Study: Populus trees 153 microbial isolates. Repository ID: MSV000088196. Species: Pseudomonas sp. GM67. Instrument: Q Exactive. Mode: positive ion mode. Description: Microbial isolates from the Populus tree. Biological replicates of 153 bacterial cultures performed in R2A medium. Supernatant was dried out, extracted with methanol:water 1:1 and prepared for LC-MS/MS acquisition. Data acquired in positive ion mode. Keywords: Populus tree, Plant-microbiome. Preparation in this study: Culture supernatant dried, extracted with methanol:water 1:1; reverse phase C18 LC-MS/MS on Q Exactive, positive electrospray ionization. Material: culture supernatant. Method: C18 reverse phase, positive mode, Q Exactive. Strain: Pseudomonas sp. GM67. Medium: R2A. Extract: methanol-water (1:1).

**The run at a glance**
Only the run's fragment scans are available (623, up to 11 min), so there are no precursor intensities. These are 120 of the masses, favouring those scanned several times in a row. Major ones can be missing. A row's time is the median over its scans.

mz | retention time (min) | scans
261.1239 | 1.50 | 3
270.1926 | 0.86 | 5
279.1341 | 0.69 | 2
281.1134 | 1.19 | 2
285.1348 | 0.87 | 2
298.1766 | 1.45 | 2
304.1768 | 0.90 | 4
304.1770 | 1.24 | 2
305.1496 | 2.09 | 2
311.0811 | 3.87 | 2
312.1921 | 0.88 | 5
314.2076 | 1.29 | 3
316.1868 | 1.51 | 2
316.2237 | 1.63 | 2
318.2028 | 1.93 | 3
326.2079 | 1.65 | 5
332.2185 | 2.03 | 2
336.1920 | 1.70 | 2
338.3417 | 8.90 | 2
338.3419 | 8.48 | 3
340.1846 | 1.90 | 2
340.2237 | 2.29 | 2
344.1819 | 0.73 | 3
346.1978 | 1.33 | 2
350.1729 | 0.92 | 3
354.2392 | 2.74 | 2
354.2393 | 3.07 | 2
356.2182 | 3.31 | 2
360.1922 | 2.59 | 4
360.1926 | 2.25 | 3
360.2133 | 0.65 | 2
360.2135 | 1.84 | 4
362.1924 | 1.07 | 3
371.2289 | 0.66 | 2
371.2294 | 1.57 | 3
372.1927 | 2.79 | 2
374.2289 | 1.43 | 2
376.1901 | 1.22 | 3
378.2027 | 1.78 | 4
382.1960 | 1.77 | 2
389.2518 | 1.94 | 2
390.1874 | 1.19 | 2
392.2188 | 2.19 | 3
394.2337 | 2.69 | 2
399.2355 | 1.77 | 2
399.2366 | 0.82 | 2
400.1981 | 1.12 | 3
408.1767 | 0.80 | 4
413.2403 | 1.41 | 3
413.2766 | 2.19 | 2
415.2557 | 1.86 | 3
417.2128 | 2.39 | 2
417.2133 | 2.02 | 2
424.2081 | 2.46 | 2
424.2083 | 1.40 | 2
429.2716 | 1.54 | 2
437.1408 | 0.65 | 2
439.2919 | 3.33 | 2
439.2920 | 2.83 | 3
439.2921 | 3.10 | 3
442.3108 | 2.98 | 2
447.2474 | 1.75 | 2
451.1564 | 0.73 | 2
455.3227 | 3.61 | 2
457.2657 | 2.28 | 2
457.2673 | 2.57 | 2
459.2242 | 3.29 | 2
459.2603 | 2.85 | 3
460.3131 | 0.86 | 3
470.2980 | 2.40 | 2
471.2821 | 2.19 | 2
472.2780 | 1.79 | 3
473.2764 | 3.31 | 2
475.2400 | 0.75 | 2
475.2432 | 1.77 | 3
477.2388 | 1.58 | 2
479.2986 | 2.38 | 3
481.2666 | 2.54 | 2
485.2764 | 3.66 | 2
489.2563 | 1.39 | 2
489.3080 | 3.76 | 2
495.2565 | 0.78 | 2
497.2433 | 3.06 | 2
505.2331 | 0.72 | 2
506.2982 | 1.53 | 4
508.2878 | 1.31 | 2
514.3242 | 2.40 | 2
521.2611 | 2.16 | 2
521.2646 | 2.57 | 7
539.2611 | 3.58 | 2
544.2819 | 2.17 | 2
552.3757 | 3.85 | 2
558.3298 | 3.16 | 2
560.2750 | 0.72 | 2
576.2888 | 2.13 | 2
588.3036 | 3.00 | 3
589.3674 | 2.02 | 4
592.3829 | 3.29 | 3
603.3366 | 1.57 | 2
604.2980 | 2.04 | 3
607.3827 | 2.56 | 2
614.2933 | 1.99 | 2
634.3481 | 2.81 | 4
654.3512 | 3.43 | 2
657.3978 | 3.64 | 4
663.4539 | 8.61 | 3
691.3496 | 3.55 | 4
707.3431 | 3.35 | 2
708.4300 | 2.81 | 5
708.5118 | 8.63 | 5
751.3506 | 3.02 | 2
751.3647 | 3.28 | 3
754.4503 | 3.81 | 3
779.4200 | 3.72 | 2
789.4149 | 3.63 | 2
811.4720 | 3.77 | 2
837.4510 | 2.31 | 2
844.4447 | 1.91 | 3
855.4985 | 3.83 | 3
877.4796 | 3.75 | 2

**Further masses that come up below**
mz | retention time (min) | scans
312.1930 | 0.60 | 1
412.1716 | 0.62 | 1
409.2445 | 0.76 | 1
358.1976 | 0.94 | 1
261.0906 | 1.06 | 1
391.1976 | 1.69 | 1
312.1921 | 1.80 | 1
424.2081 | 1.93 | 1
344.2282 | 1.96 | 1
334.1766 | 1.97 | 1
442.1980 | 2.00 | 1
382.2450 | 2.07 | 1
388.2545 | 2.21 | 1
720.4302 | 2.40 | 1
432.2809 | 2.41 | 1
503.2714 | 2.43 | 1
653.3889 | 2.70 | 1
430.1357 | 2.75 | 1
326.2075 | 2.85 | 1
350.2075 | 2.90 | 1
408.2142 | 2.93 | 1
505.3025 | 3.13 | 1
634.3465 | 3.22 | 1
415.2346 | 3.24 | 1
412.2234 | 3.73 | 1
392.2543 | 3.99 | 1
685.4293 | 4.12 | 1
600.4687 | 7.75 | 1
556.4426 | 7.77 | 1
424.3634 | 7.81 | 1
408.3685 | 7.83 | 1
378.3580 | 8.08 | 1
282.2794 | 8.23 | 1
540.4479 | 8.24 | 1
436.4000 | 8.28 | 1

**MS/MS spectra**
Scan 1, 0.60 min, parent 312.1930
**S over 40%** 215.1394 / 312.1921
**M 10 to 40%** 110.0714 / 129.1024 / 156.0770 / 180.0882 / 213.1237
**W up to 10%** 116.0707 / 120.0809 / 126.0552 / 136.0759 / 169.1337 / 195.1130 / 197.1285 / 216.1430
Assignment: Tentatively Pro-Pro-Val, CC(C)C(NC(=O)C1CCCN1C(=O)C1CCCN1)C(=O)O or a related isomer (C15H25N3O4, [M+H]+). Class: Polypeptides.
Ranked candidates for C15H25N3O4 [M+H]+:
  Pro-Pro-Val, CC(C)C(NC(=O)C1CCCN1C(=O)C1CCCN1)C(=O)O, p=0.38
  Pro-Val-Pro, CC(C)C(NC(=O)C1CCCN1)C(=O)N1CCCC1C(=O)O, p=0.05
  other, p=0.57
Peak formulas, by exact mass:
  110.0714: C5H8N3+
  126.0552: C6H8NO2+
  136.0759: C8H10NO+
  156.0770: C6H10N3O2+
  169.1337: C9H17N2O+
  195.1130: C10H15N2O2+
  197.1285: C10H17N2O2+
  213.1237: C10H17N2O3+ (C5H9NO lost)
  215.1394: C10H19N2O3+ (C5H7NO lost)
  312.1921: C15H26N3O4+ (precursor)

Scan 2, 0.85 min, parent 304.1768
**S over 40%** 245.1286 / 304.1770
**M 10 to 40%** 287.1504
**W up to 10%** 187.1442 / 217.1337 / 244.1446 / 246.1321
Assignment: Tentatively N=C(N)NCCCC1NC(=O)C(Cc2ccccc2)NC1=O or a related isomer (C15H21N5O2, [M+H]+). Class: Carboxylic acids and derivatives.
Peak formulas, by exact mass:
  187.1442: C9H19N2O2+
  217.1337: C13H17N2O+ (C2H5N3O lost)
  244.1446: C14H18N3O+ (CH4N2O lost)
  245.1286: C14H17N2O2+ (CH5N3 lost)
  287.1504: C15H19N4O2+ (NH3 lost)
  304.1770: C15H22N5O2+ (precursor)

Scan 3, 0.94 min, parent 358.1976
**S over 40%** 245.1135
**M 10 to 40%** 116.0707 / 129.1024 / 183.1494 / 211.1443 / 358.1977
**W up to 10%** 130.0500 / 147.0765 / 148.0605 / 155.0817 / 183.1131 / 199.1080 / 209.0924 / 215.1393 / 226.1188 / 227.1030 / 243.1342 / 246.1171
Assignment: Tentatively Ile-Pro-Glu, CCC(C)C(N)C(=O)N1CCCC1C(=O)NC(CCC(=O)O)C(=O)O or a related isomer (C16H27N3O6, [M+H]+).
Ranked candidates for C16H27N3O6 [M+H]+:
  Ile-Pro-Glu, CCC(C)C(N)C(=O)N1CCCC1C(=O)NC(CCC(=O)O)C(=O)O, p=0.16
  Leu-Pro-Glu, CC(C)CC(N)C(=O)N1CCCC1C(=O)NC(CCC(=O)O)C(=O)O, p=0.10
  other, p=0.74
Peak formulas, by exact mass:
  116.0707: C5H10NO2+
  130.0500: C5H8NO3+
  147.0765: C5H11N2O3+
  148.0605: C5H10NO4+
  155.0817: C7H11N2O2+
  183.1131: C9H15N2O2+
  183.1494: C10H19N2O+
  199.1080: C9H15N2O3+
  209.0924: C10H13N2O3+
  211.1443: C11H19N2O2+
  215.1393: C10H19N2O3+
  226.1188: C10H16N3O3+
  227.1030: C10H15N2O4+
  243.1342: C11H19N2O4+
  245.1135: C10H17N2O5+
  358.1977: C16H28N3O6+ (precursor)

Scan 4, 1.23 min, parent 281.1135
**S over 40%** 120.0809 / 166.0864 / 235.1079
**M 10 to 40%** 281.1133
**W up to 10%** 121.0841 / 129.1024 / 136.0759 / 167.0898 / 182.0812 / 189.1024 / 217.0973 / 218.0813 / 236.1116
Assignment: Tentative: Asp-Phe (C13H16N2O5, [M+H]+), NC(CC(=O)O)C(=O)NC(Cc1ccccc1)C(=O)O, or a close isomer. (Organic acids and derivatives / Carboxylic acids and derivatives).
Peak formulas, by exact mass:
  166.0864: C9H12NO2+
  217.0973: C12H13N2O2+ (CH2O2 + H2O lost)
  235.1079: C12H15N2O3+ (CH2O2 lost)
  281.1133: C13H17N2O5+ (precursor)

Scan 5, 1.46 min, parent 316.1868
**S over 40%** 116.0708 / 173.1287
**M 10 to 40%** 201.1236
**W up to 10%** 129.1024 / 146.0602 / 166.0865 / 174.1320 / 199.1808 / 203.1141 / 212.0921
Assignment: Tentatively Leu-Ser-Pro, CC(C)CC(N)C(=O)NC(CO)C(=O)N1CCCC1C(=O)O or a related isomer (C14H25N3O5, [M+H]+). Class: Carboxylic acids and derivatives.
Peak formulas, by exact mass:
  116.0708: C5H10NO2+
  173.1287: C8H17N2O2+
  201.1236: C9H17N2O3+

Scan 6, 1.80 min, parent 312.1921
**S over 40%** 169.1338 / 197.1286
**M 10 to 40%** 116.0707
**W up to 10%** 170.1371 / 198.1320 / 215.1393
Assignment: Tentatively Pro-Val-Pro, CC(C)C(NC(=O)C1CCCN1)C(=O)N1CCCC1C(=O)O or a related isomer (C15H25N3O4, [M+H]+). Class: Carboxylic acids and derivatives.
Ranked candidates for C15H25N3O4 [M+H]+:
  Pro-Val-Pro, CC(C)C(NC(=O)C1CCCN1)C(=O)N1CCCC1C(=O)O, p=0.30
  Val-pro-pro, CC(C)C(N)C(=O)N1CCCC1C(=O)N1CCCC1C(=O)O, p=0.11
  other, p=0.59
Peak formulas, by exact mass:
  116.0707: C5H10NO2+
  169.1338: C9H17N2O+
  197.1286: C10H17N2O2+

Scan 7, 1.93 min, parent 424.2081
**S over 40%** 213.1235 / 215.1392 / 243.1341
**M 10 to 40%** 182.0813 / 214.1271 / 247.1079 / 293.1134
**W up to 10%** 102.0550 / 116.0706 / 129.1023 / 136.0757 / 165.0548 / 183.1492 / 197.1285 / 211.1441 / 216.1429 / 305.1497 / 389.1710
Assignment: Tentatively Ile-Tyr-Glu, CCC(C)C(N)C(=O)NC(Cc1ccc(O)cc1)C(=O)NC(CCC(=O)O)C(=O)O or a related isomer (C20H29N3O7, [M+H]+).
Peak formulas, by exact mass:
  102.0550: C4H8NO2+
  116.0706: C5H10NO2+
  136.0757: C8H10NO+
  182.0813: C9H12NO3+
  183.1492: C10H19N2O+
  197.1285: C10H17N2O2+
  211.1441: C11H19N2O2+
  213.1235: C10H17N2O3+
  215.1392: C10H19N2O3+
  243.1341: C11H19N2O4+
  247.1079: C13H15N2O3+
  293.1134: C14H17N2O5+
  305.1497: C16H21N2O4+
  389.1710: C20H25N2O6+ (H2O + NH3 lost)

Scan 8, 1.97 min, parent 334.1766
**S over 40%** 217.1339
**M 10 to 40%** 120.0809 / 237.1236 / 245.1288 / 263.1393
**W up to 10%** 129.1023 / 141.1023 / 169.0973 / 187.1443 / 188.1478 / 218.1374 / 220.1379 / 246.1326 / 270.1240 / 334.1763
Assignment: Tentatively Pro-Phe-Ala, CC(NC(=O)C(Cc1ccccc1)NC(=O)C1CCCN1)C(=O)O or a related isomer (C17H23N3O4, [M+H]+). Class: Polypeptides.
Ranked candidates for C17H23N3O4 [M+H]+:
  Pro-Phe-Ala, CC(NC(=O)C(Cc1ccccc1)NC(=O)C1CCCN1)C(=O)O, p=0.38
  other, p=0.62
Peak formulas, by exact mass:
  141.1023: C7H13N2O+
  217.1339: C13H17N2O+
  237.1236: C12H17N2O3+ (C5H7NO lost)
  245.1288: C14H17N2O2+ (C3H7NO2 lost)
  263.1393: C14H19N2O3+ (C3H5NO lost)
  334.1763: C17H24N3O4+ (precursor)

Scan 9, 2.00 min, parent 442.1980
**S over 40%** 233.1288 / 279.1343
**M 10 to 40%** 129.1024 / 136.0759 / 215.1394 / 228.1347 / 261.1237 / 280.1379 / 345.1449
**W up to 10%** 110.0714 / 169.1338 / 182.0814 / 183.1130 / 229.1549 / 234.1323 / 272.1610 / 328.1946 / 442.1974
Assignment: Tentatively Pro-Tyr-Tyr, O=C(O)C(Cc1ccc(O)cc1)NC(=O)C(Cc1ccc(O)cc1)NC(=O)C1CCCN1 or a related isomer (C23H27N3O6, [M+H]+). Class: Polypeptides.
Ranked candidates for C23H27N3O6 [M+H]+:
  Pro-Tyr-Tyr, O=C(O)C(Cc1ccc(O)cc1)NC(=O)C(Cc1ccc(O)cc1)NC(=O)C1CCCN1, p=0.38
  other, p=0.62
Peak formulas, by exact mass:
  110.0714: C5H8N3+
  136.0759: C8H10NO+
  169.1338: C9H17N2O+
  182.0814: C9H12NO3+
  183.1130: C9H15N2O2+
  215.1394: C10H19N2O3+
  228.1347: C10H18N3O3+
  229.1549: C11H21N2O3+
  233.1288: C13H17N2O2+
  261.1237: C14H17N2O3+
  272.1610: C12H22N3O4+
  279.1343: C14H19N2O4+
  345.1449: C18H21N2O5+ (C5H7NO lost)
  442.1974: C23H28N3O6+ (precursor)

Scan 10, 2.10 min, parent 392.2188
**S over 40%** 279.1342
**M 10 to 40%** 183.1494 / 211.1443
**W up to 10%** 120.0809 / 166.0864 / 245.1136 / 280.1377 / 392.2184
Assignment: Tentatively Ile-Pro-Tyr, CCC(C)C(N)C(=O)N1CCCC1C(=O)NC(Cc1ccc(O)cc1)C(=O)O or a related isomer (C20H29N3O5, [M+H]+). Class: Carboxylic acids and derivatives.
Ranked candidates for C20H29N3O5 [M+H]+:
  Ile-Pro-Tyr, CCC(C)C(N)C(=O)N1CCCC1C(=O)NC(Cc1ccc(O)cc1)C(=O)O, p=0.16
  Leu-Pro-Tyr, CC(C)CC(N)C(=O)N1CCCC1C(=O)NC(Cc1ccc(O)cc1)C(=O)O, p=0.11
  other, p=0.73
Peak formulas, by exact mass:
  183.1494: C10H19N2O+
  211.1443: C11H19N2O2+
  245.1136: C10H17N2O5+
  279.1342: C14H19N2O4+
  392.2184: C20H30N3O5+ (precursor)

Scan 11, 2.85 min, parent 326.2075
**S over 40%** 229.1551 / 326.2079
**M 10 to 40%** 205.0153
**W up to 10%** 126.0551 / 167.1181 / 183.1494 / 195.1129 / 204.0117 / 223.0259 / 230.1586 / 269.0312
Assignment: Tentatively Pro-Pro-Ile, CCC(C)C(NC(=O)C1CCCN1C(=O)C1CCCN1)C(=O)O or a related isomer (C16H27N3O4, [M+H]+).
Peak formulas, by exact mass:
  126.0551: C6H8NO2+
  167.1181: C9H15N2O+
  195.1129: C10H15N2O2+
  229.1551: C11H21N2O3+ (C5H7NO lost)
  326.2079: C16H28N3O4+ (precursor)

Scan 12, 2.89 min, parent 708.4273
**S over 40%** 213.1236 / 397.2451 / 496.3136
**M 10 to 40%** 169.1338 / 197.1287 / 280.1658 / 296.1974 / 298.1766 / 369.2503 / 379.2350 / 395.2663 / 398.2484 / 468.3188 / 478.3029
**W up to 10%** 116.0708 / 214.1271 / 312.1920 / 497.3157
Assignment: Likely CC(C)C(NC(=O)C(NC(=O)C1CCCN1C(=O)C(N)C(C)O)C(C)C)C(=O)NC(C(=O)N1CCCC1C(=O)N1CCCC1C(=O)O)C(C)C or a close isomer (C34H57N7O9, [M+H]+). Class: Polypeptides.
Peak formulas, by exact mass:
  116.0708: C5H10NO2+
  169.1338: C9H17N2O+
  197.1287: C10H17N2O2+
  213.1236: C10H17N2O3+
  280.1658: C14H22N3O3+
  296.1974: C15H26N3O3+
  312.1920: C15H26N3O4+
  369.2503: C18H33N4O4+
  379.2350: C19H31N4O4+
  395.2663: C20H35N4O4+
  496.3136: C24H42N5O6+

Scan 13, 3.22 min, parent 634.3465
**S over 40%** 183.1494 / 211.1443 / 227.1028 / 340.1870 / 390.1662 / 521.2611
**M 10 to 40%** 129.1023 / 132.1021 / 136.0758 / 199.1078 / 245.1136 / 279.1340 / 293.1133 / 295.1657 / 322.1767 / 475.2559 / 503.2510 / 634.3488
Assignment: Tentatively CCC(C)C(NC(=O)C(Cc1ccc(O)cc1)NC(=O)C(CC(C)C)NC(=O)C1CCCN1C(=O)C(N)CCC(=O)O)C(=O)O or a related isomer (C31H47N5O9, [M+H]+). Class: Polypeptides.
Peak formulas, by exact mass:
  132.1021: C6H14NO2+
  136.0758: C8H10NO+
  183.1494: C10H19N2O+
  199.1078: C9H15N2O3+
  211.1443: C11H19N2O2+
  227.1028: C10H15N2O4+
  245.1136: C10H17N2O5+
  279.1340: C14H19N2O4+
  293.1133: C14H17N2O5+
  295.1657: C15H23N2O4+
  322.1767: C16H24N3O4+
  340.1870: C16H26N3O5+
  390.1662: C19H24N3O6+
  475.2559: C24H35N4O6+
  503.2510: C25H35N4O7+
  521.2611: C25H37N4O8+
  634.3488: C31H48N5O9+ (precursor)

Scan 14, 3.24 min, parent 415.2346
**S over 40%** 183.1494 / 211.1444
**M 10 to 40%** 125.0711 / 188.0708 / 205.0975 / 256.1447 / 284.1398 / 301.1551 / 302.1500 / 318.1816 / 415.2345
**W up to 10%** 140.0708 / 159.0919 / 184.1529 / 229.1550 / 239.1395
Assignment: Tentatively CCC(C)C(NC(=O)C(Cc1c[nH]c2ccccc12)NC(=O)C1CCCN1)C(=O)O or a related isomer (C22H30N4O4, [M+H]+). Class: Carboxylic acids and derivatives.
Peak formulas, by exact mass:
  125.0711: C6H9N2O+
  140.0708: C7H10NO2+
  159.0919: C10H11N2+
  183.1494: C10H19N2O+
  188.0708: C11H10NO2+
  205.0975: C11H13N2O2+
  211.1444: C11H19N2O2+
  256.1447: C15H18N3O+
  284.1398: C16H18N3O2+
  301.1551: C17H21N2O3+
  302.1500: C16H20N3O3+
  318.1816: C17H24N3O3+ (C5H7NO lost)
  415.2345: C22H31N4O4+ (precursor)

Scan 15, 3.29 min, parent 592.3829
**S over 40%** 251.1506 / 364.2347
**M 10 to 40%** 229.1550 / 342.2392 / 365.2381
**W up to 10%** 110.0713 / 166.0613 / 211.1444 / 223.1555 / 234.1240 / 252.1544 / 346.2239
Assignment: Tentatively CCC(C)C(NC(=O)C1CCCN1C(=O)C(Cc1cnc[nH]1)NC(=O)C(CC(C)C)NC(=O)C(N)CC(C)C)C(=O)O or a related isomer (C29H49N7O6, [M+H]+). Class: Polypeptides.
Peak formulas, by exact mass:
  223.1555: C11H19N4O+
  229.1550: C11H21N2O3+
  234.1240: C12H16N3O2+
  251.1506: C12H19N4O2+
  364.2347: C18H30N5O3+

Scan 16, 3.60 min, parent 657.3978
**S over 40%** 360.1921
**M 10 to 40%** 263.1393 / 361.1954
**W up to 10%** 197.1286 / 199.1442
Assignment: Likely CC(C)C(N)C(=O)NC(C(=O)NC(C(=O)N1CCCC1C(=O)N1CCCC1C(=O)NC(Cc1ccccc1)C(=O)O)C(C)C)C(C)C or a close isomer (C34H52N6O7, [M+H]+). Class: Polypeptides.
Peak formulas, by exact mass:
  197.1286: C10H17N2O2+
  199.1442: C10H19N2O2+
  263.1393: C14H19N2O3+
  360.1921: C19H26N3O4+

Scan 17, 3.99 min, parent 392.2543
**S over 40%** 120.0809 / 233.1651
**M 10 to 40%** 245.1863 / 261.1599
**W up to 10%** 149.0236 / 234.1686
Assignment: Tentatively Phe-Leu-Leu, CC(C)CC(NC(=O)C(CC(C)C)NC(=O)C(N)Cc1ccccc1)C(=O)O or a related isomer (C21H33N3O4, [M+H]+). Class: Polypeptides.
Ranked candidates for C21H33N3O4 [M+H]+:
  Phe-Leu-Leu, CC(C)CC(NC(=O)C(CC(C)C)NC(=O)C(N)Cc1ccccc1)C(=O)O, p=0.34
  Phe-Leu-Ile, CCC(C)C(NC(=O)C(CC(C)C)NC(=O)C(N)Cc1ccccc1)C(=O)O, p=0.14
  Phe-Ile-Leu, CCC(C)C(NC(=O)C(N)Cc1ccccc1)C(=O)NC(CC(C)C)C(=O)O, p=0.08
  Phe-Ile-Ile, CCC(C)C(NC(=O)C(NC(=O)C(N)Cc1ccccc1)C(C)CC)C(=O)O, p=0.05
  other, p=0.39
Peak formulas, by exact mass:
  233.1651: C14H21N2O+
  245.1863: C12H25N2O3+
  261.1599: C15H21N2O2+

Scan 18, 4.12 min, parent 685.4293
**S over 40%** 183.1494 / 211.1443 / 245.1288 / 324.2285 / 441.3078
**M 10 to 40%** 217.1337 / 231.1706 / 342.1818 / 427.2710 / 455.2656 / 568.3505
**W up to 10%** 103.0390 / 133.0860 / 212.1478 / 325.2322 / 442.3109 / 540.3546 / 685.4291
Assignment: Tentatively CCC(C)C(NC(=O)C(NC(=O)C1CCCN1C(=O)C(Cc1ccccc1)NC(=O)C1CCCN1)C(C)CC)C(=O)NC(C(=O)O)C(C)C or a related isomer (C36H56N6O7, [M+H]+). Class: Polypeptides.
Ranked candidates for C36H56N6O7 [M+H]+:
  CCC(C)C(NC(=O)C(NC(=O)C1CCCN1C(=O)C(Cc1ccccc1)NC(=O)C1CCCN1)C(C)CC)C(=O)NC(C(=O)O)C(C)C, p=0.16
  other, p=0.84
Peak formulas, by exact mass:
  103.0390: C4H7O3+
  183.1494: C10H19N2O+
  211.1443: C11H19N2O2+
  217.1337: C13H17N2O+
  231.1706: C11H23N2O3+
  245.1288: C14H17N2O2+
  324.2285: C17H30N3O3+
  342.1818: C19H24N3O3+
  441.3078: C22H41N4O5+
  455.2656: C25H35N4O4+
  540.3546: C30H46N5O4+
  568.3505: C31H46N5O5+
  685.4291: C36H57N6O7+ (precursor)

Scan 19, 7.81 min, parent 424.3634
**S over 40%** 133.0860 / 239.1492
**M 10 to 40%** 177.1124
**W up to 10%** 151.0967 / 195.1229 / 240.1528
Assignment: Likely Laureth-5, CCCCCCCCCCCCOCCOCCOCCOCCOCCO or a close isomer (C22H46O6, [M+NH4]+). Class: Organooxygen compounds.
Ranked candidates for C22H46O6 [M+NH4]+:
  Laureth-5, CCCCCCCCCCCCOCCOCCOCCOCCOCCO, p=0.44
  CCCCCCCCCCC(C)OCCOCCOCCOCCOCCO, p=0.17
  CCCCCCCCCC(CC)OCCOCCOCCOCCOCCO, p=0.04
  CCCCCCCC(CCCC)OCCOCCOCCOCCOCCO, p=0.03
  other, p=0.32
Peak formulas, by exact mass:
  151.0967: C6H15O4+
  195.1229: C8H19O5+
  239.1492: C10H23O6+

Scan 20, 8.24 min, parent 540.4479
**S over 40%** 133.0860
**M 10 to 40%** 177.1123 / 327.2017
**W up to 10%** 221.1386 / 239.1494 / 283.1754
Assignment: Tentatively CCCCCCCCCCCCCCOCCOCCOCCOCCOCCOCCOCCO or a related isomer (C28H58O8, [M+NH4]+). Class: Organooxygen compounds.
Peak formulas, by exact mass:
  239.1494: C10H23O6+
  283.1754: C12H27O7+
  327.2017: C14H31O8+

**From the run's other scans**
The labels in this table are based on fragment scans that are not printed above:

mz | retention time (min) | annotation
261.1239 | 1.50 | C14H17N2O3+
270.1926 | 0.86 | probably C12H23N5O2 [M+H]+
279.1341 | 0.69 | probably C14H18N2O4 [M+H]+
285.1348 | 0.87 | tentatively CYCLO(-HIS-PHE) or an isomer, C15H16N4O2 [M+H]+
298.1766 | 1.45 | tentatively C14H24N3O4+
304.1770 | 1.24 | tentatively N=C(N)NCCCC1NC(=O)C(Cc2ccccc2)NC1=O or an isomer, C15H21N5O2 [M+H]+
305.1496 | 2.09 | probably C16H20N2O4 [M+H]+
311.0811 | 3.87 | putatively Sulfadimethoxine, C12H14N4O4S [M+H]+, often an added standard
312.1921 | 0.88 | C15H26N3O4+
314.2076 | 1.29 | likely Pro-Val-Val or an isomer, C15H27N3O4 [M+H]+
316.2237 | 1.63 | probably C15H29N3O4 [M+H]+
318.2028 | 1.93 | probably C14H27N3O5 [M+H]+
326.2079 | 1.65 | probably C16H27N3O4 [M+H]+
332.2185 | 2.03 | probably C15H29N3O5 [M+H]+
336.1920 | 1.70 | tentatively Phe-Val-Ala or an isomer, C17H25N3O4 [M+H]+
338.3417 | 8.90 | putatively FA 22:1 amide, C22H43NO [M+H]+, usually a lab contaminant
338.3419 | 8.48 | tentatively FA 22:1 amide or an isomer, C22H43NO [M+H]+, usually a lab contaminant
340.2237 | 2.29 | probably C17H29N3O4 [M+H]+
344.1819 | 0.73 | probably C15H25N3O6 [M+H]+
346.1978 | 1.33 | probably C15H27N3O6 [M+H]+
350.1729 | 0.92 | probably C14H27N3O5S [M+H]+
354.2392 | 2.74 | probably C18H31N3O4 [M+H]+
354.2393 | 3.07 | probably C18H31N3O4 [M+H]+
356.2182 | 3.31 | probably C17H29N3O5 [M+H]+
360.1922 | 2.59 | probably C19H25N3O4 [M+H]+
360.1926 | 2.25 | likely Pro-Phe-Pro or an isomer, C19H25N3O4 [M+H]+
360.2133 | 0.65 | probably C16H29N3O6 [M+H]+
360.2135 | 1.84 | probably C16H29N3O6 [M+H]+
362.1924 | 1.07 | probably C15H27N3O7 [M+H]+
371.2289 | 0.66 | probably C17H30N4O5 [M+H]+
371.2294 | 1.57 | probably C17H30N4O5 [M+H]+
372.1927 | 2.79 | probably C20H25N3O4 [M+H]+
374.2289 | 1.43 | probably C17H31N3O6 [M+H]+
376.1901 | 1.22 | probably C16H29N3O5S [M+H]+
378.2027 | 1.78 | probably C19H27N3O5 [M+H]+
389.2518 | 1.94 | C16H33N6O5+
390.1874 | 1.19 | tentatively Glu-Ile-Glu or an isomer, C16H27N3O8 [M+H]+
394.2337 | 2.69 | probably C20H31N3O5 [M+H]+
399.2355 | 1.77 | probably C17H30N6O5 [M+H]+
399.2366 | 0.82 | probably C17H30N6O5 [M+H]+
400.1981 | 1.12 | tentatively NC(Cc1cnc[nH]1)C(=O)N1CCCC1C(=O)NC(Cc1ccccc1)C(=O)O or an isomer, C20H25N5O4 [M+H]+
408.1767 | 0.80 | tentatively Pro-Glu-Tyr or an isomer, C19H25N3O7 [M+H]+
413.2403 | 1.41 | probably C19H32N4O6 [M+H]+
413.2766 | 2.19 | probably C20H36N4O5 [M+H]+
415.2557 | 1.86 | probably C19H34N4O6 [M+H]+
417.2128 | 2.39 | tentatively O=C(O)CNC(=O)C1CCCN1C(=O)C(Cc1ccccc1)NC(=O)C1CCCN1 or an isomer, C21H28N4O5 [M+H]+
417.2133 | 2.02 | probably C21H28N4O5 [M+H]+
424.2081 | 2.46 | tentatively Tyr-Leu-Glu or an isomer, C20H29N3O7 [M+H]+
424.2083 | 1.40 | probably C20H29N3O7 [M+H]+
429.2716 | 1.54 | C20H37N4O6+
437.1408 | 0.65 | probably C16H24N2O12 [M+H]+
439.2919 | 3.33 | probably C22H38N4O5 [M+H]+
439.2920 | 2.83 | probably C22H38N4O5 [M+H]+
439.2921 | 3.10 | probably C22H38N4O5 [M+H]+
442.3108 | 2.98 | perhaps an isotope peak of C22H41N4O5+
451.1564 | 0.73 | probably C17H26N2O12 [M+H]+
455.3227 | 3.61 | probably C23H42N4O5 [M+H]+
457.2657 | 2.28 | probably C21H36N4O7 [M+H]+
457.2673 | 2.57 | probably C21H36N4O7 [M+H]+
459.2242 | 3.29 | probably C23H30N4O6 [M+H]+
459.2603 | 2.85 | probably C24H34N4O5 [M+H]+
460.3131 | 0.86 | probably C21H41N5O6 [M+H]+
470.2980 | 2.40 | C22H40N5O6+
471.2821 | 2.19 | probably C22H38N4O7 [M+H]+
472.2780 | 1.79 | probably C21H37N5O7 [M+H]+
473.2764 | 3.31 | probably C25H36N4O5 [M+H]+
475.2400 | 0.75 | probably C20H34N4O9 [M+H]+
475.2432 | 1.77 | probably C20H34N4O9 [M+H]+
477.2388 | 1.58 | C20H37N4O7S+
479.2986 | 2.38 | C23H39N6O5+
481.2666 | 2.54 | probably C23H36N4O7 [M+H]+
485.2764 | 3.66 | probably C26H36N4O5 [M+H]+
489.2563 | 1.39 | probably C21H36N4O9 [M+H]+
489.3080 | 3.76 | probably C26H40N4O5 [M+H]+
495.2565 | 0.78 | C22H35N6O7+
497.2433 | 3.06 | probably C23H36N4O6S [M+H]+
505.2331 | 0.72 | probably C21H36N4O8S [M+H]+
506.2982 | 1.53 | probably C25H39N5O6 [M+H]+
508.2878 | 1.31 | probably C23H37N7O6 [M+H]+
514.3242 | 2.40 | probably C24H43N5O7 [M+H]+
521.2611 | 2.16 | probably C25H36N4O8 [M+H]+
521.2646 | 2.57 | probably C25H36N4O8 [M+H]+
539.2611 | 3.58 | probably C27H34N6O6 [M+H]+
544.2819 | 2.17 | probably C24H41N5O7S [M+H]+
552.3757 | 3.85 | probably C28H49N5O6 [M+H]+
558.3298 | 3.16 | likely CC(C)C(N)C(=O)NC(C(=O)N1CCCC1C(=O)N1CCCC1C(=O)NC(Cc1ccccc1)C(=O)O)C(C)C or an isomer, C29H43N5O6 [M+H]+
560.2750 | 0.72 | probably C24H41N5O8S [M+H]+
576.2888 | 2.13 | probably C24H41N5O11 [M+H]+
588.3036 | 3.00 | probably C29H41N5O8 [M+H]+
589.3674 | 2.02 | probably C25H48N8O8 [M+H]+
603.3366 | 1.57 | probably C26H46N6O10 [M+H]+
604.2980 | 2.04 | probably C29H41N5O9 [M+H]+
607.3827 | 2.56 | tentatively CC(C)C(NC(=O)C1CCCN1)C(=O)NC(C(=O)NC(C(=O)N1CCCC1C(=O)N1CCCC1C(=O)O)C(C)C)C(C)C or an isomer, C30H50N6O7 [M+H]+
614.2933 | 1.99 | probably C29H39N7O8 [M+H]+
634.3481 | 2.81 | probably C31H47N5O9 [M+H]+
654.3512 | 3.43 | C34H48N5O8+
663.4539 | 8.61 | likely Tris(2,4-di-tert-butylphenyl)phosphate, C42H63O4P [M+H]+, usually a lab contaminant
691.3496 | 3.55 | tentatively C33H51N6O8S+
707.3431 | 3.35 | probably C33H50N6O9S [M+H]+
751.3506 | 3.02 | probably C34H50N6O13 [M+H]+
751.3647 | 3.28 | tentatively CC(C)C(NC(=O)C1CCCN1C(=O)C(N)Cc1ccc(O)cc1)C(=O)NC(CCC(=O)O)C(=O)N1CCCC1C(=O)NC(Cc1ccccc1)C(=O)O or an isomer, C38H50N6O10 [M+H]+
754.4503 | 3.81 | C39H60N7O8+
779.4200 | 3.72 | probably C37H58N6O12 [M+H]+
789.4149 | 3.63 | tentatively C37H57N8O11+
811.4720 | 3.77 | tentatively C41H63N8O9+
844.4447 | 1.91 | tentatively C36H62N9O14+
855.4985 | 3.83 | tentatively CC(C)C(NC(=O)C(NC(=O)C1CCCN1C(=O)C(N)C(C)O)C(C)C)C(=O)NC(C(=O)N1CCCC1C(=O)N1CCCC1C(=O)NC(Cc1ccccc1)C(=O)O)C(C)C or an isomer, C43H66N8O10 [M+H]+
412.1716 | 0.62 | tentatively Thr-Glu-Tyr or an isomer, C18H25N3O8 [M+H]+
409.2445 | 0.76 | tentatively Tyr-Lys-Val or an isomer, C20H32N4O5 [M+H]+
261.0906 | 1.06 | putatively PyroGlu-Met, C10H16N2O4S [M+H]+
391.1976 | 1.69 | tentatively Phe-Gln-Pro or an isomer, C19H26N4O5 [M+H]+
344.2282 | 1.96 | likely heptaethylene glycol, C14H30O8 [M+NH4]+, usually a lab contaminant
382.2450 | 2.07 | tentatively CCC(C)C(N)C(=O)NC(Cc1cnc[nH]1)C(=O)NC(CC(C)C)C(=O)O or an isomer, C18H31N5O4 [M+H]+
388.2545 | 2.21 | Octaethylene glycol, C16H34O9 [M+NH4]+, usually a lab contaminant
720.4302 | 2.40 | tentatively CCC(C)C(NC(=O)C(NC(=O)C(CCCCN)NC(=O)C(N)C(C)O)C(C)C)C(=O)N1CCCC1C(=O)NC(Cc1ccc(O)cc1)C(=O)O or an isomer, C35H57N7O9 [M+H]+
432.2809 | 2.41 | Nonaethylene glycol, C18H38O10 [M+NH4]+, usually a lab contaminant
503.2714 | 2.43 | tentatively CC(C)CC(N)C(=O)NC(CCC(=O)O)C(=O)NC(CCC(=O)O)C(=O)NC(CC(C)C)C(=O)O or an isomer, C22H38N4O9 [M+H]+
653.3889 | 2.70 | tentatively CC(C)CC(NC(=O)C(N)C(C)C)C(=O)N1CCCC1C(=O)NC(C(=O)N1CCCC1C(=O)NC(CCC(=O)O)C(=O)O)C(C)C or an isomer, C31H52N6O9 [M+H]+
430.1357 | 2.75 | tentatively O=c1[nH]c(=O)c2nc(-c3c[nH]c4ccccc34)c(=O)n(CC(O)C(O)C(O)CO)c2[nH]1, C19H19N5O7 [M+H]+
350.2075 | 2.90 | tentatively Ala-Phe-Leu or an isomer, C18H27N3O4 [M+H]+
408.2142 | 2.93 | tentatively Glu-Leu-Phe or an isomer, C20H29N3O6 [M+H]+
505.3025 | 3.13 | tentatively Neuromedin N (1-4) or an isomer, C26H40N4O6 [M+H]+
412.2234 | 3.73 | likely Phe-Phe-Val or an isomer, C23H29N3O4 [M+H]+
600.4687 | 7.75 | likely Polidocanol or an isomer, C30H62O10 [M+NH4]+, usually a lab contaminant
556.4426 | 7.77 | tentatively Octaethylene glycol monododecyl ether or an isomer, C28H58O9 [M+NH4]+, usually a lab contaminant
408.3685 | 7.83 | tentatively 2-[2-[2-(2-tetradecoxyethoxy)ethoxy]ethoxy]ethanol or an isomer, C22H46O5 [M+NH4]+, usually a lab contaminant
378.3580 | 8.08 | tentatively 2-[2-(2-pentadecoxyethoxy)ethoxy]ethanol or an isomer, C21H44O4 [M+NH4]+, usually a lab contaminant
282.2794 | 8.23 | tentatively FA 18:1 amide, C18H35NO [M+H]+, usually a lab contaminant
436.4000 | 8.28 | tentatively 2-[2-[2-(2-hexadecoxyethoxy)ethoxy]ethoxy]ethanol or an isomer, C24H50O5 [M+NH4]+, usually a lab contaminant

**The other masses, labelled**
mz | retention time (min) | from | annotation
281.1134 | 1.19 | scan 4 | tentatively Asp-Phe or an isomer, C13H16N2O5 [M+H]+
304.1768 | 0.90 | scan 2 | tentatively N=C(N)NCCCC1NC(=O)C(Cc2ccccc2)NC1=O or an isomer, C15H21N5O2 [M+H]+
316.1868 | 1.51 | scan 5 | tentatively Leu-Ser-Pro or an isomer, C14H25N3O5 [M+H]+
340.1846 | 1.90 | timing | probably [M+Na]+ of the molecule that gives 318.2028 (C14H27N3O5)
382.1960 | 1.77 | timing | probably [M+Na]+ of the molecule that gives 360.2135 (C16H29N3O6)
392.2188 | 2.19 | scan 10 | tentatively Ile-Pro-Tyr or an isomer, C20H29N3O5 [M+H]+
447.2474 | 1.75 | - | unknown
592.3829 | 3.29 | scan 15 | tentatively CCC(C)C(NC(=O)C1CCCN1C(=O)C(Cc1cnc[nH]1)NC(=O)C(CC(C)C)NC(=O)C(N)CC(C)C)C(=O)O or an isomer, C29H49N7O6 [M+H]+
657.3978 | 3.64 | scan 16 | likely CC(C)C(N)C(=O)NC(C(=O)NC(C(=O)N1CCCC1C(=O)N1CCCC1C(=O)NC(Cc1ccccc1)C(=O)O)C(C)C)C(C)C or an isomer, C34H52N6O7 [M+H]+
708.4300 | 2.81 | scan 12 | likely CC(C)C(NC(=O)C(NC(=O)C1CCCN1C(=O)C(N)C(C)O)C(C)C)C(=O)NC(C(=O)N1CCCC1C(=O)N1CCCC1C(=O)O)C(C)C or an isomer, C34H57N7O9 [M+H]+
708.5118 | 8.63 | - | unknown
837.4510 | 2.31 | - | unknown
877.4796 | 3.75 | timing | probably [M+Na]+ of the molecule that gives 855.4985 (C43H66N8O10)
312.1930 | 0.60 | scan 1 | tentatively Pro-Pro-Val or an isomer, C15H25N3O4 [M+H]+
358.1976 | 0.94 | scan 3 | tentatively Ile-Pro-Glu or an isomer, C16H27N3O6 [M+H]+
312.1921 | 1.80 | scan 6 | tentatively Pro-Val-Pro or an isomer, C15H25N3O4 [M+H]+
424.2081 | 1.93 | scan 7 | tentatively Ile-Tyr-Glu or an isomer, C20H29N3O7 [M+H]+
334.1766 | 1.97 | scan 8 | tentatively Pro-Phe-Ala or an isomer, C17H23N3O4 [M+H]+
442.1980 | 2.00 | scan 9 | tentatively Pro-Tyr-Tyr or an isomer, C23H27N3O6 [M+H]+
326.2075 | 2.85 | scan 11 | tentatively Pro-Pro-Ile or an isomer, C16H27N3O4 [M+H]+
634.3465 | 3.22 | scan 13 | tentatively CCC(C)C(NC(=O)C(Cc1ccc(O)cc1)NC(=O)C(CC(C)C)NC(=O)C1CCCN1C(=O)C(N)CCC(=O)O)C(=O)O or an isomer, C31H47N5O9 [M+H]+
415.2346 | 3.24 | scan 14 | tentatively CCC(C)C(NC(=O)C(Cc1c[nH]c2ccccc12)NC(=O)C1CCCN1)C(=O)O or an isomer, C22H30N4O4 [M+H]+
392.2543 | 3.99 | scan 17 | tentatively Phe-Leu-Leu or an isomer, C21H33N3O4 [M+H]+
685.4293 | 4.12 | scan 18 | tentatively CCC(C)C(NC(=O)C(NC(=O)C1CCCN1C(=O)C(Cc1ccccc1)NC(=O)C1CCCN1)C(C)CC)C(=O)NC(C(=O)O)C(C)C or an isomer, C36H56N6O7 [M+H]+
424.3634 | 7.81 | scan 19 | likely Laureth-5 or an isomer, C22H46O6 [M+NH4]+, usually a lab contaminant
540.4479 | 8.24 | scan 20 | tentatively CCCCCCCCCCCCCCOCCOCCOCCOCCOCCOCCOCCO or an isomer, C28H58O8 [M+NH4]+, usually a lab contaminant

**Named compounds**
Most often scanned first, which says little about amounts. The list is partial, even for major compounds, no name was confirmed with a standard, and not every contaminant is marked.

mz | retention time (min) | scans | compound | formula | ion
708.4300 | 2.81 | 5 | likely CC(C)C(NC(=O)C(NC(=O)C1CCCN1C(=O)C(N)C(C)O)C(C)C)C(=O)NC(C(=O)N1CCCC1C(=O)N1CCCC1C(=O)O)C(C)C or an isomer | C34H57N7O9 | [M+H]+
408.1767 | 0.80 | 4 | tentatively Pro-Glu-Tyr or an isomer | C19H25N3O7 | [M+H]+
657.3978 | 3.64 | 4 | likely CC(C)C(N)C(=O)NC(C(=O)NC(C(=O)N1CCCC1C(=O)N1CCCC1C(=O)NC(Cc1ccccc1)C(=O)O)C(C)C)C(C)C or an isomer | C34H52N6O7 | [M+H]+
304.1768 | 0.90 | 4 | tentatively N=C(N)NCCCC1NC(=O)C(Cc2ccccc2)NC1=O or an isomer | C15H21N5O2 | [M+H]+
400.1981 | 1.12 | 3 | tentatively NC(Cc1cnc[nH]1)C(=O)N1CCCC1C(=O)NC(Cc1ccccc1)C(=O)O or an isomer | C20H25N5O4 | [M+H]+
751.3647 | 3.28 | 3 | tentatively CC(C)C(NC(=O)C1CCCN1C(=O)C(N)Cc1ccc(O)cc1)C(=O)NC(CCC(=O)O)C(=O)N1CCCC1C(=O)NC(Cc1ccccc1)C(=O)O or an isomer | C38H50N6O10 | [M+H]+
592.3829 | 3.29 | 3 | tentatively CCC(C)C(NC(=O)C1CCCN1C(=O)C(Cc1cnc[nH]1)NC(=O)C(CC(C)C)NC(=O)C(N)CC(C)C)C(=O)O or an isomer | C29H49N7O6 | [M+H]+
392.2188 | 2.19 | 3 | tentatively Ile-Pro-Tyr or an isomer | C20H29N3O5 | [M+H]+
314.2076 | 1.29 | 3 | likely Pro-Val-Val or an isomer | C15H27N3O4 | [M+H]+
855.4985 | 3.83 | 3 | tentatively CC(C)C(NC(=O)C(NC(=O)C1CCCN1C(=O)C(N)C(C)O)C(C)C)C(=O)NC(C(=O)N1CCCC1C(=O)N1CCCC1C(=O)NC(Cc1ccccc1)C(=O)O)C(C)C or an isomer | C43H66N8O10 | [M+H]+
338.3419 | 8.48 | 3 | tentatively FA 22:1 amide or an isomer, usually a lab contaminant | C22H43NO | [M+H]+
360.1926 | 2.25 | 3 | likely Pro-Phe-Pro or an isomer | C19H25N3O4 | [M+H]+
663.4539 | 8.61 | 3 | likely Tris(2,4-di-tert-butylphenyl)phosphate, usually a lab contaminant | C42H63O4P | [M+H]+
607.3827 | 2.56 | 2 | tentatively CC(C)C(NC(=O)C1CCCN1)C(=O)NC(C(=O)NC(C(=O)N1CCCC1C(=O)N1CCCC1C(=O)O)C(C)C)C(C)C or an isomer | C30H50N6O7 | [M+H]+
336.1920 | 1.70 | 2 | tentatively Phe-Val-Ala or an isomer | C17H25N3O4 | [M+H]+
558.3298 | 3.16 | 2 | likely CC(C)C(N)C(=O)NC(C(=O)N1CCCC1C(=O)N1CCCC1C(=O)NC(Cc1ccccc1)C(=O)O)C(C)C or an isomer | C29H43N5O6 | [M+H]+
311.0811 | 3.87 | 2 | putatively Sulfadimethoxine, often an added standard | C12H14N4O4S | [M+H]+
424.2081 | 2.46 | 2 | tentatively Tyr-Leu-Glu or an isomer | C20H29N3O7 | [M+H]+
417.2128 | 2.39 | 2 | tentatively O=C(O)CNC(=O)C1CCCN1C(=O)C(Cc1ccccc1)NC(=O)C1CCCN1 or an isomer | C21H28N4O5 | [M+H]+
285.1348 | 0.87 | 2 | tentatively CYCLO(-HIS-PHE) or an isomer | C15H16N4O2 | [M+H]+
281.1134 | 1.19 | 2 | tentatively Asp-Phe or an isomer | C13H16N2O5 | [M+H]+
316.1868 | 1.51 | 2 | tentatively Leu-Ser-Pro or an isomer | C14H25N3O5 | [M+H]+
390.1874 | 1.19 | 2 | tentatively Glu-Ile-Glu or an isomer | C16H27N3O8 | [M+H]+
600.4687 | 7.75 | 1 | likely Polidocanol or an isomer, usually a lab contaminant | C30H62O10 | [M+NH4]+
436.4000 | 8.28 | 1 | tentatively 2-[2-[2-(2-hexadecoxyethoxy)ethoxy]ethoxy]ethanol or an isomer, usually a lab contaminant | C24H50O5 | [M+NH4]+
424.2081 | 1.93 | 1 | tentatively Ile-Tyr-Glu or an isomer | C20H29N3O7 | [M+H]+
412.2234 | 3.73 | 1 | likely Phe-Phe-Val or an isomer | C23H29N3O4 | [M+H]+
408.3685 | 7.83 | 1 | tentatively 2-[2-[2-(2-tetradecoxyethoxy)ethoxy]ethoxy]ethanol or an isomer, usually a lab contaminant | C22H46O5 | [M+NH4]+
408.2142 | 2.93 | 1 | tentatively Glu-Leu-Phe or an isomer | C20H29N3O6 | [M+H]+
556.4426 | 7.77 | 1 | tentatively Octaethylene glycol monododecyl ether or an isomer, usually a lab contaminant | C28H58O9 | [M+NH4]+
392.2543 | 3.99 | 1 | tentatively Phe-Leu-Leu or an isomer | C21H33N3O4 | [M+H]+
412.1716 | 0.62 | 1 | tentatively Thr-Glu-Tyr or an isomer | C18H25N3O8 | [M+H]+
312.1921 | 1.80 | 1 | tentatively Pro-Val-Pro or an isomer | C15H25N3O4 | [M+H]+
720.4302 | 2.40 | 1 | tentatively CCC(C)C(NC(=O)C(NC(=O)C(CCCCN)NC(=O)C(N)C(C)O)C(C)C)C(=O)N1CCCC1C(=O)NC(Cc1ccc(O)cc1)C(=O)O or an isomer | C35H57N7O9 | [M+H]+
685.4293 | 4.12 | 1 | tentatively CCC(C)C(NC(=O)C(NC(=O)C1CCCN1C(=O)C(Cc1ccccc1)NC(=O)C1CCCN1)C(C)CC)C(=O)NC(C(=O)O)C(C)C or an isomer | C36H56N6O7 | [M+H]+
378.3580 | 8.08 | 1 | tentatively 2-[2-(2-pentadecoxyethoxy)ethoxy]ethanol or an isomer, usually a lab contaminant | C21H44O4 | [M+NH4]+
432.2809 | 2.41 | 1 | Nonaethylene glycol, usually a lab contaminant | C18H38O10 | [M+NH4]+
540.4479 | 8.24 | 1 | tentatively CCCCCCCCCCCCCCOCCOCCOCCOCCOCCOCCOCCO or an isomer, usually a lab contaminant | C28H58O8 | [M+NH4]+
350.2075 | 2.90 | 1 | tentatively Ala-Phe-Leu or an isomer | C18H27N3O4 | [M+H]+
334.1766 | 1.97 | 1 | tentatively Pro-Phe-Ala or an isomer | C17H23N3O4 | [M+H]+
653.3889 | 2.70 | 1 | tentatively CC(C)CC(NC(=O)C(N)C(C)C)C(=O)N1CCCC1C(=O)NC(C(=O)N1CCCC1C(=O)NC(CCC(=O)O)C(=O)O)C(C)C or an isomer | C31H52N6O9 | [M+H]+
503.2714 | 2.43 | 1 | tentatively CC(C)CC(N)C(=O)NC(CCC(=O)O)C(=O)NC(CCC(=O)O)C(=O)NC(CC(C)C)C(=O)O or an isomer | C22H38N4O9 | [M+H]+
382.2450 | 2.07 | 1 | tentatively CCC(C)C(N)C(=O)NC(Cc1cnc[nH]1)C(=O)NC(CC(C)C)C(=O)O or an isomer | C18H31N5O4 | [M+H]+
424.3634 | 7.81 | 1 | likely Laureth-5 or an isomer, usually a lab contaminant | C22H46O6 | [M+NH4]+
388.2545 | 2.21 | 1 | Octaethylene glycol, usually a lab contaminant | C16H34O9 | [M+NH4]+
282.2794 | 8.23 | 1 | tentatively FA 18:1 amide, usually a lab contaminant | C18H35NO | [M+H]+
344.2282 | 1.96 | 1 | likely heptaethylene glycol, usually a lab contaminant | C14H30O8 | [M+NH4]+
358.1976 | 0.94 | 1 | tentatively Ile-Pro-Glu or an isomer | C16H27N3O6 | [M+H]+
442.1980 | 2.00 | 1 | tentatively Pro-Tyr-Tyr or an isomer | C23H27N3O6 | [M+H]+
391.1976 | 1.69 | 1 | tentatively Phe-Gln-Pro or an isomer | C19H26N4O5 | [M+H]+
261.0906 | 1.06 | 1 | putatively PyroGlu-Met | C10H16N2O4S | [M+H]+
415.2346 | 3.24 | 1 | tentatively CCC(C)C(NC(=O)C(Cc1c[nH]c2ccccc12)NC(=O)C1CCCN1)C(=O)O or an isomer | C22H30N4O4 | [M+H]+
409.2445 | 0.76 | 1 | tentatively Tyr-Lys-Val or an isomer | C20H32N4O5 | [M+H]+
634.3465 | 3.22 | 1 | tentatively CCC(C)C(NC(=O)C(Cc1ccc(O)cc1)NC(=O)C(CC(C)C)NC(=O)C1CCCN1C(=O)C(N)CCC(=O)O)C(=O)O or an isomer | C31H47N5O9 | [M+H]+
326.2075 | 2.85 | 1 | tentatively Pro-Pro-Ile or an isomer | C16H27N3O4 | [M+H]+
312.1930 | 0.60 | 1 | tentatively Pro-Pro-Val or an isomer | C15H25N3O4 | [M+H]+
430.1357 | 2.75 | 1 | tentatively O=c1[nH]c(=O)c2nc(-c3c[nH]c4ccccc34)c(=O)n(CC(O)C(O)C(O)CO)c2[nH]1 | C19H19N5O7 | [M+H]+
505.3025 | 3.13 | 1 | tentatively Neuromedin N (1-4) or an isomer | C26H40N4O6 | [M+H]+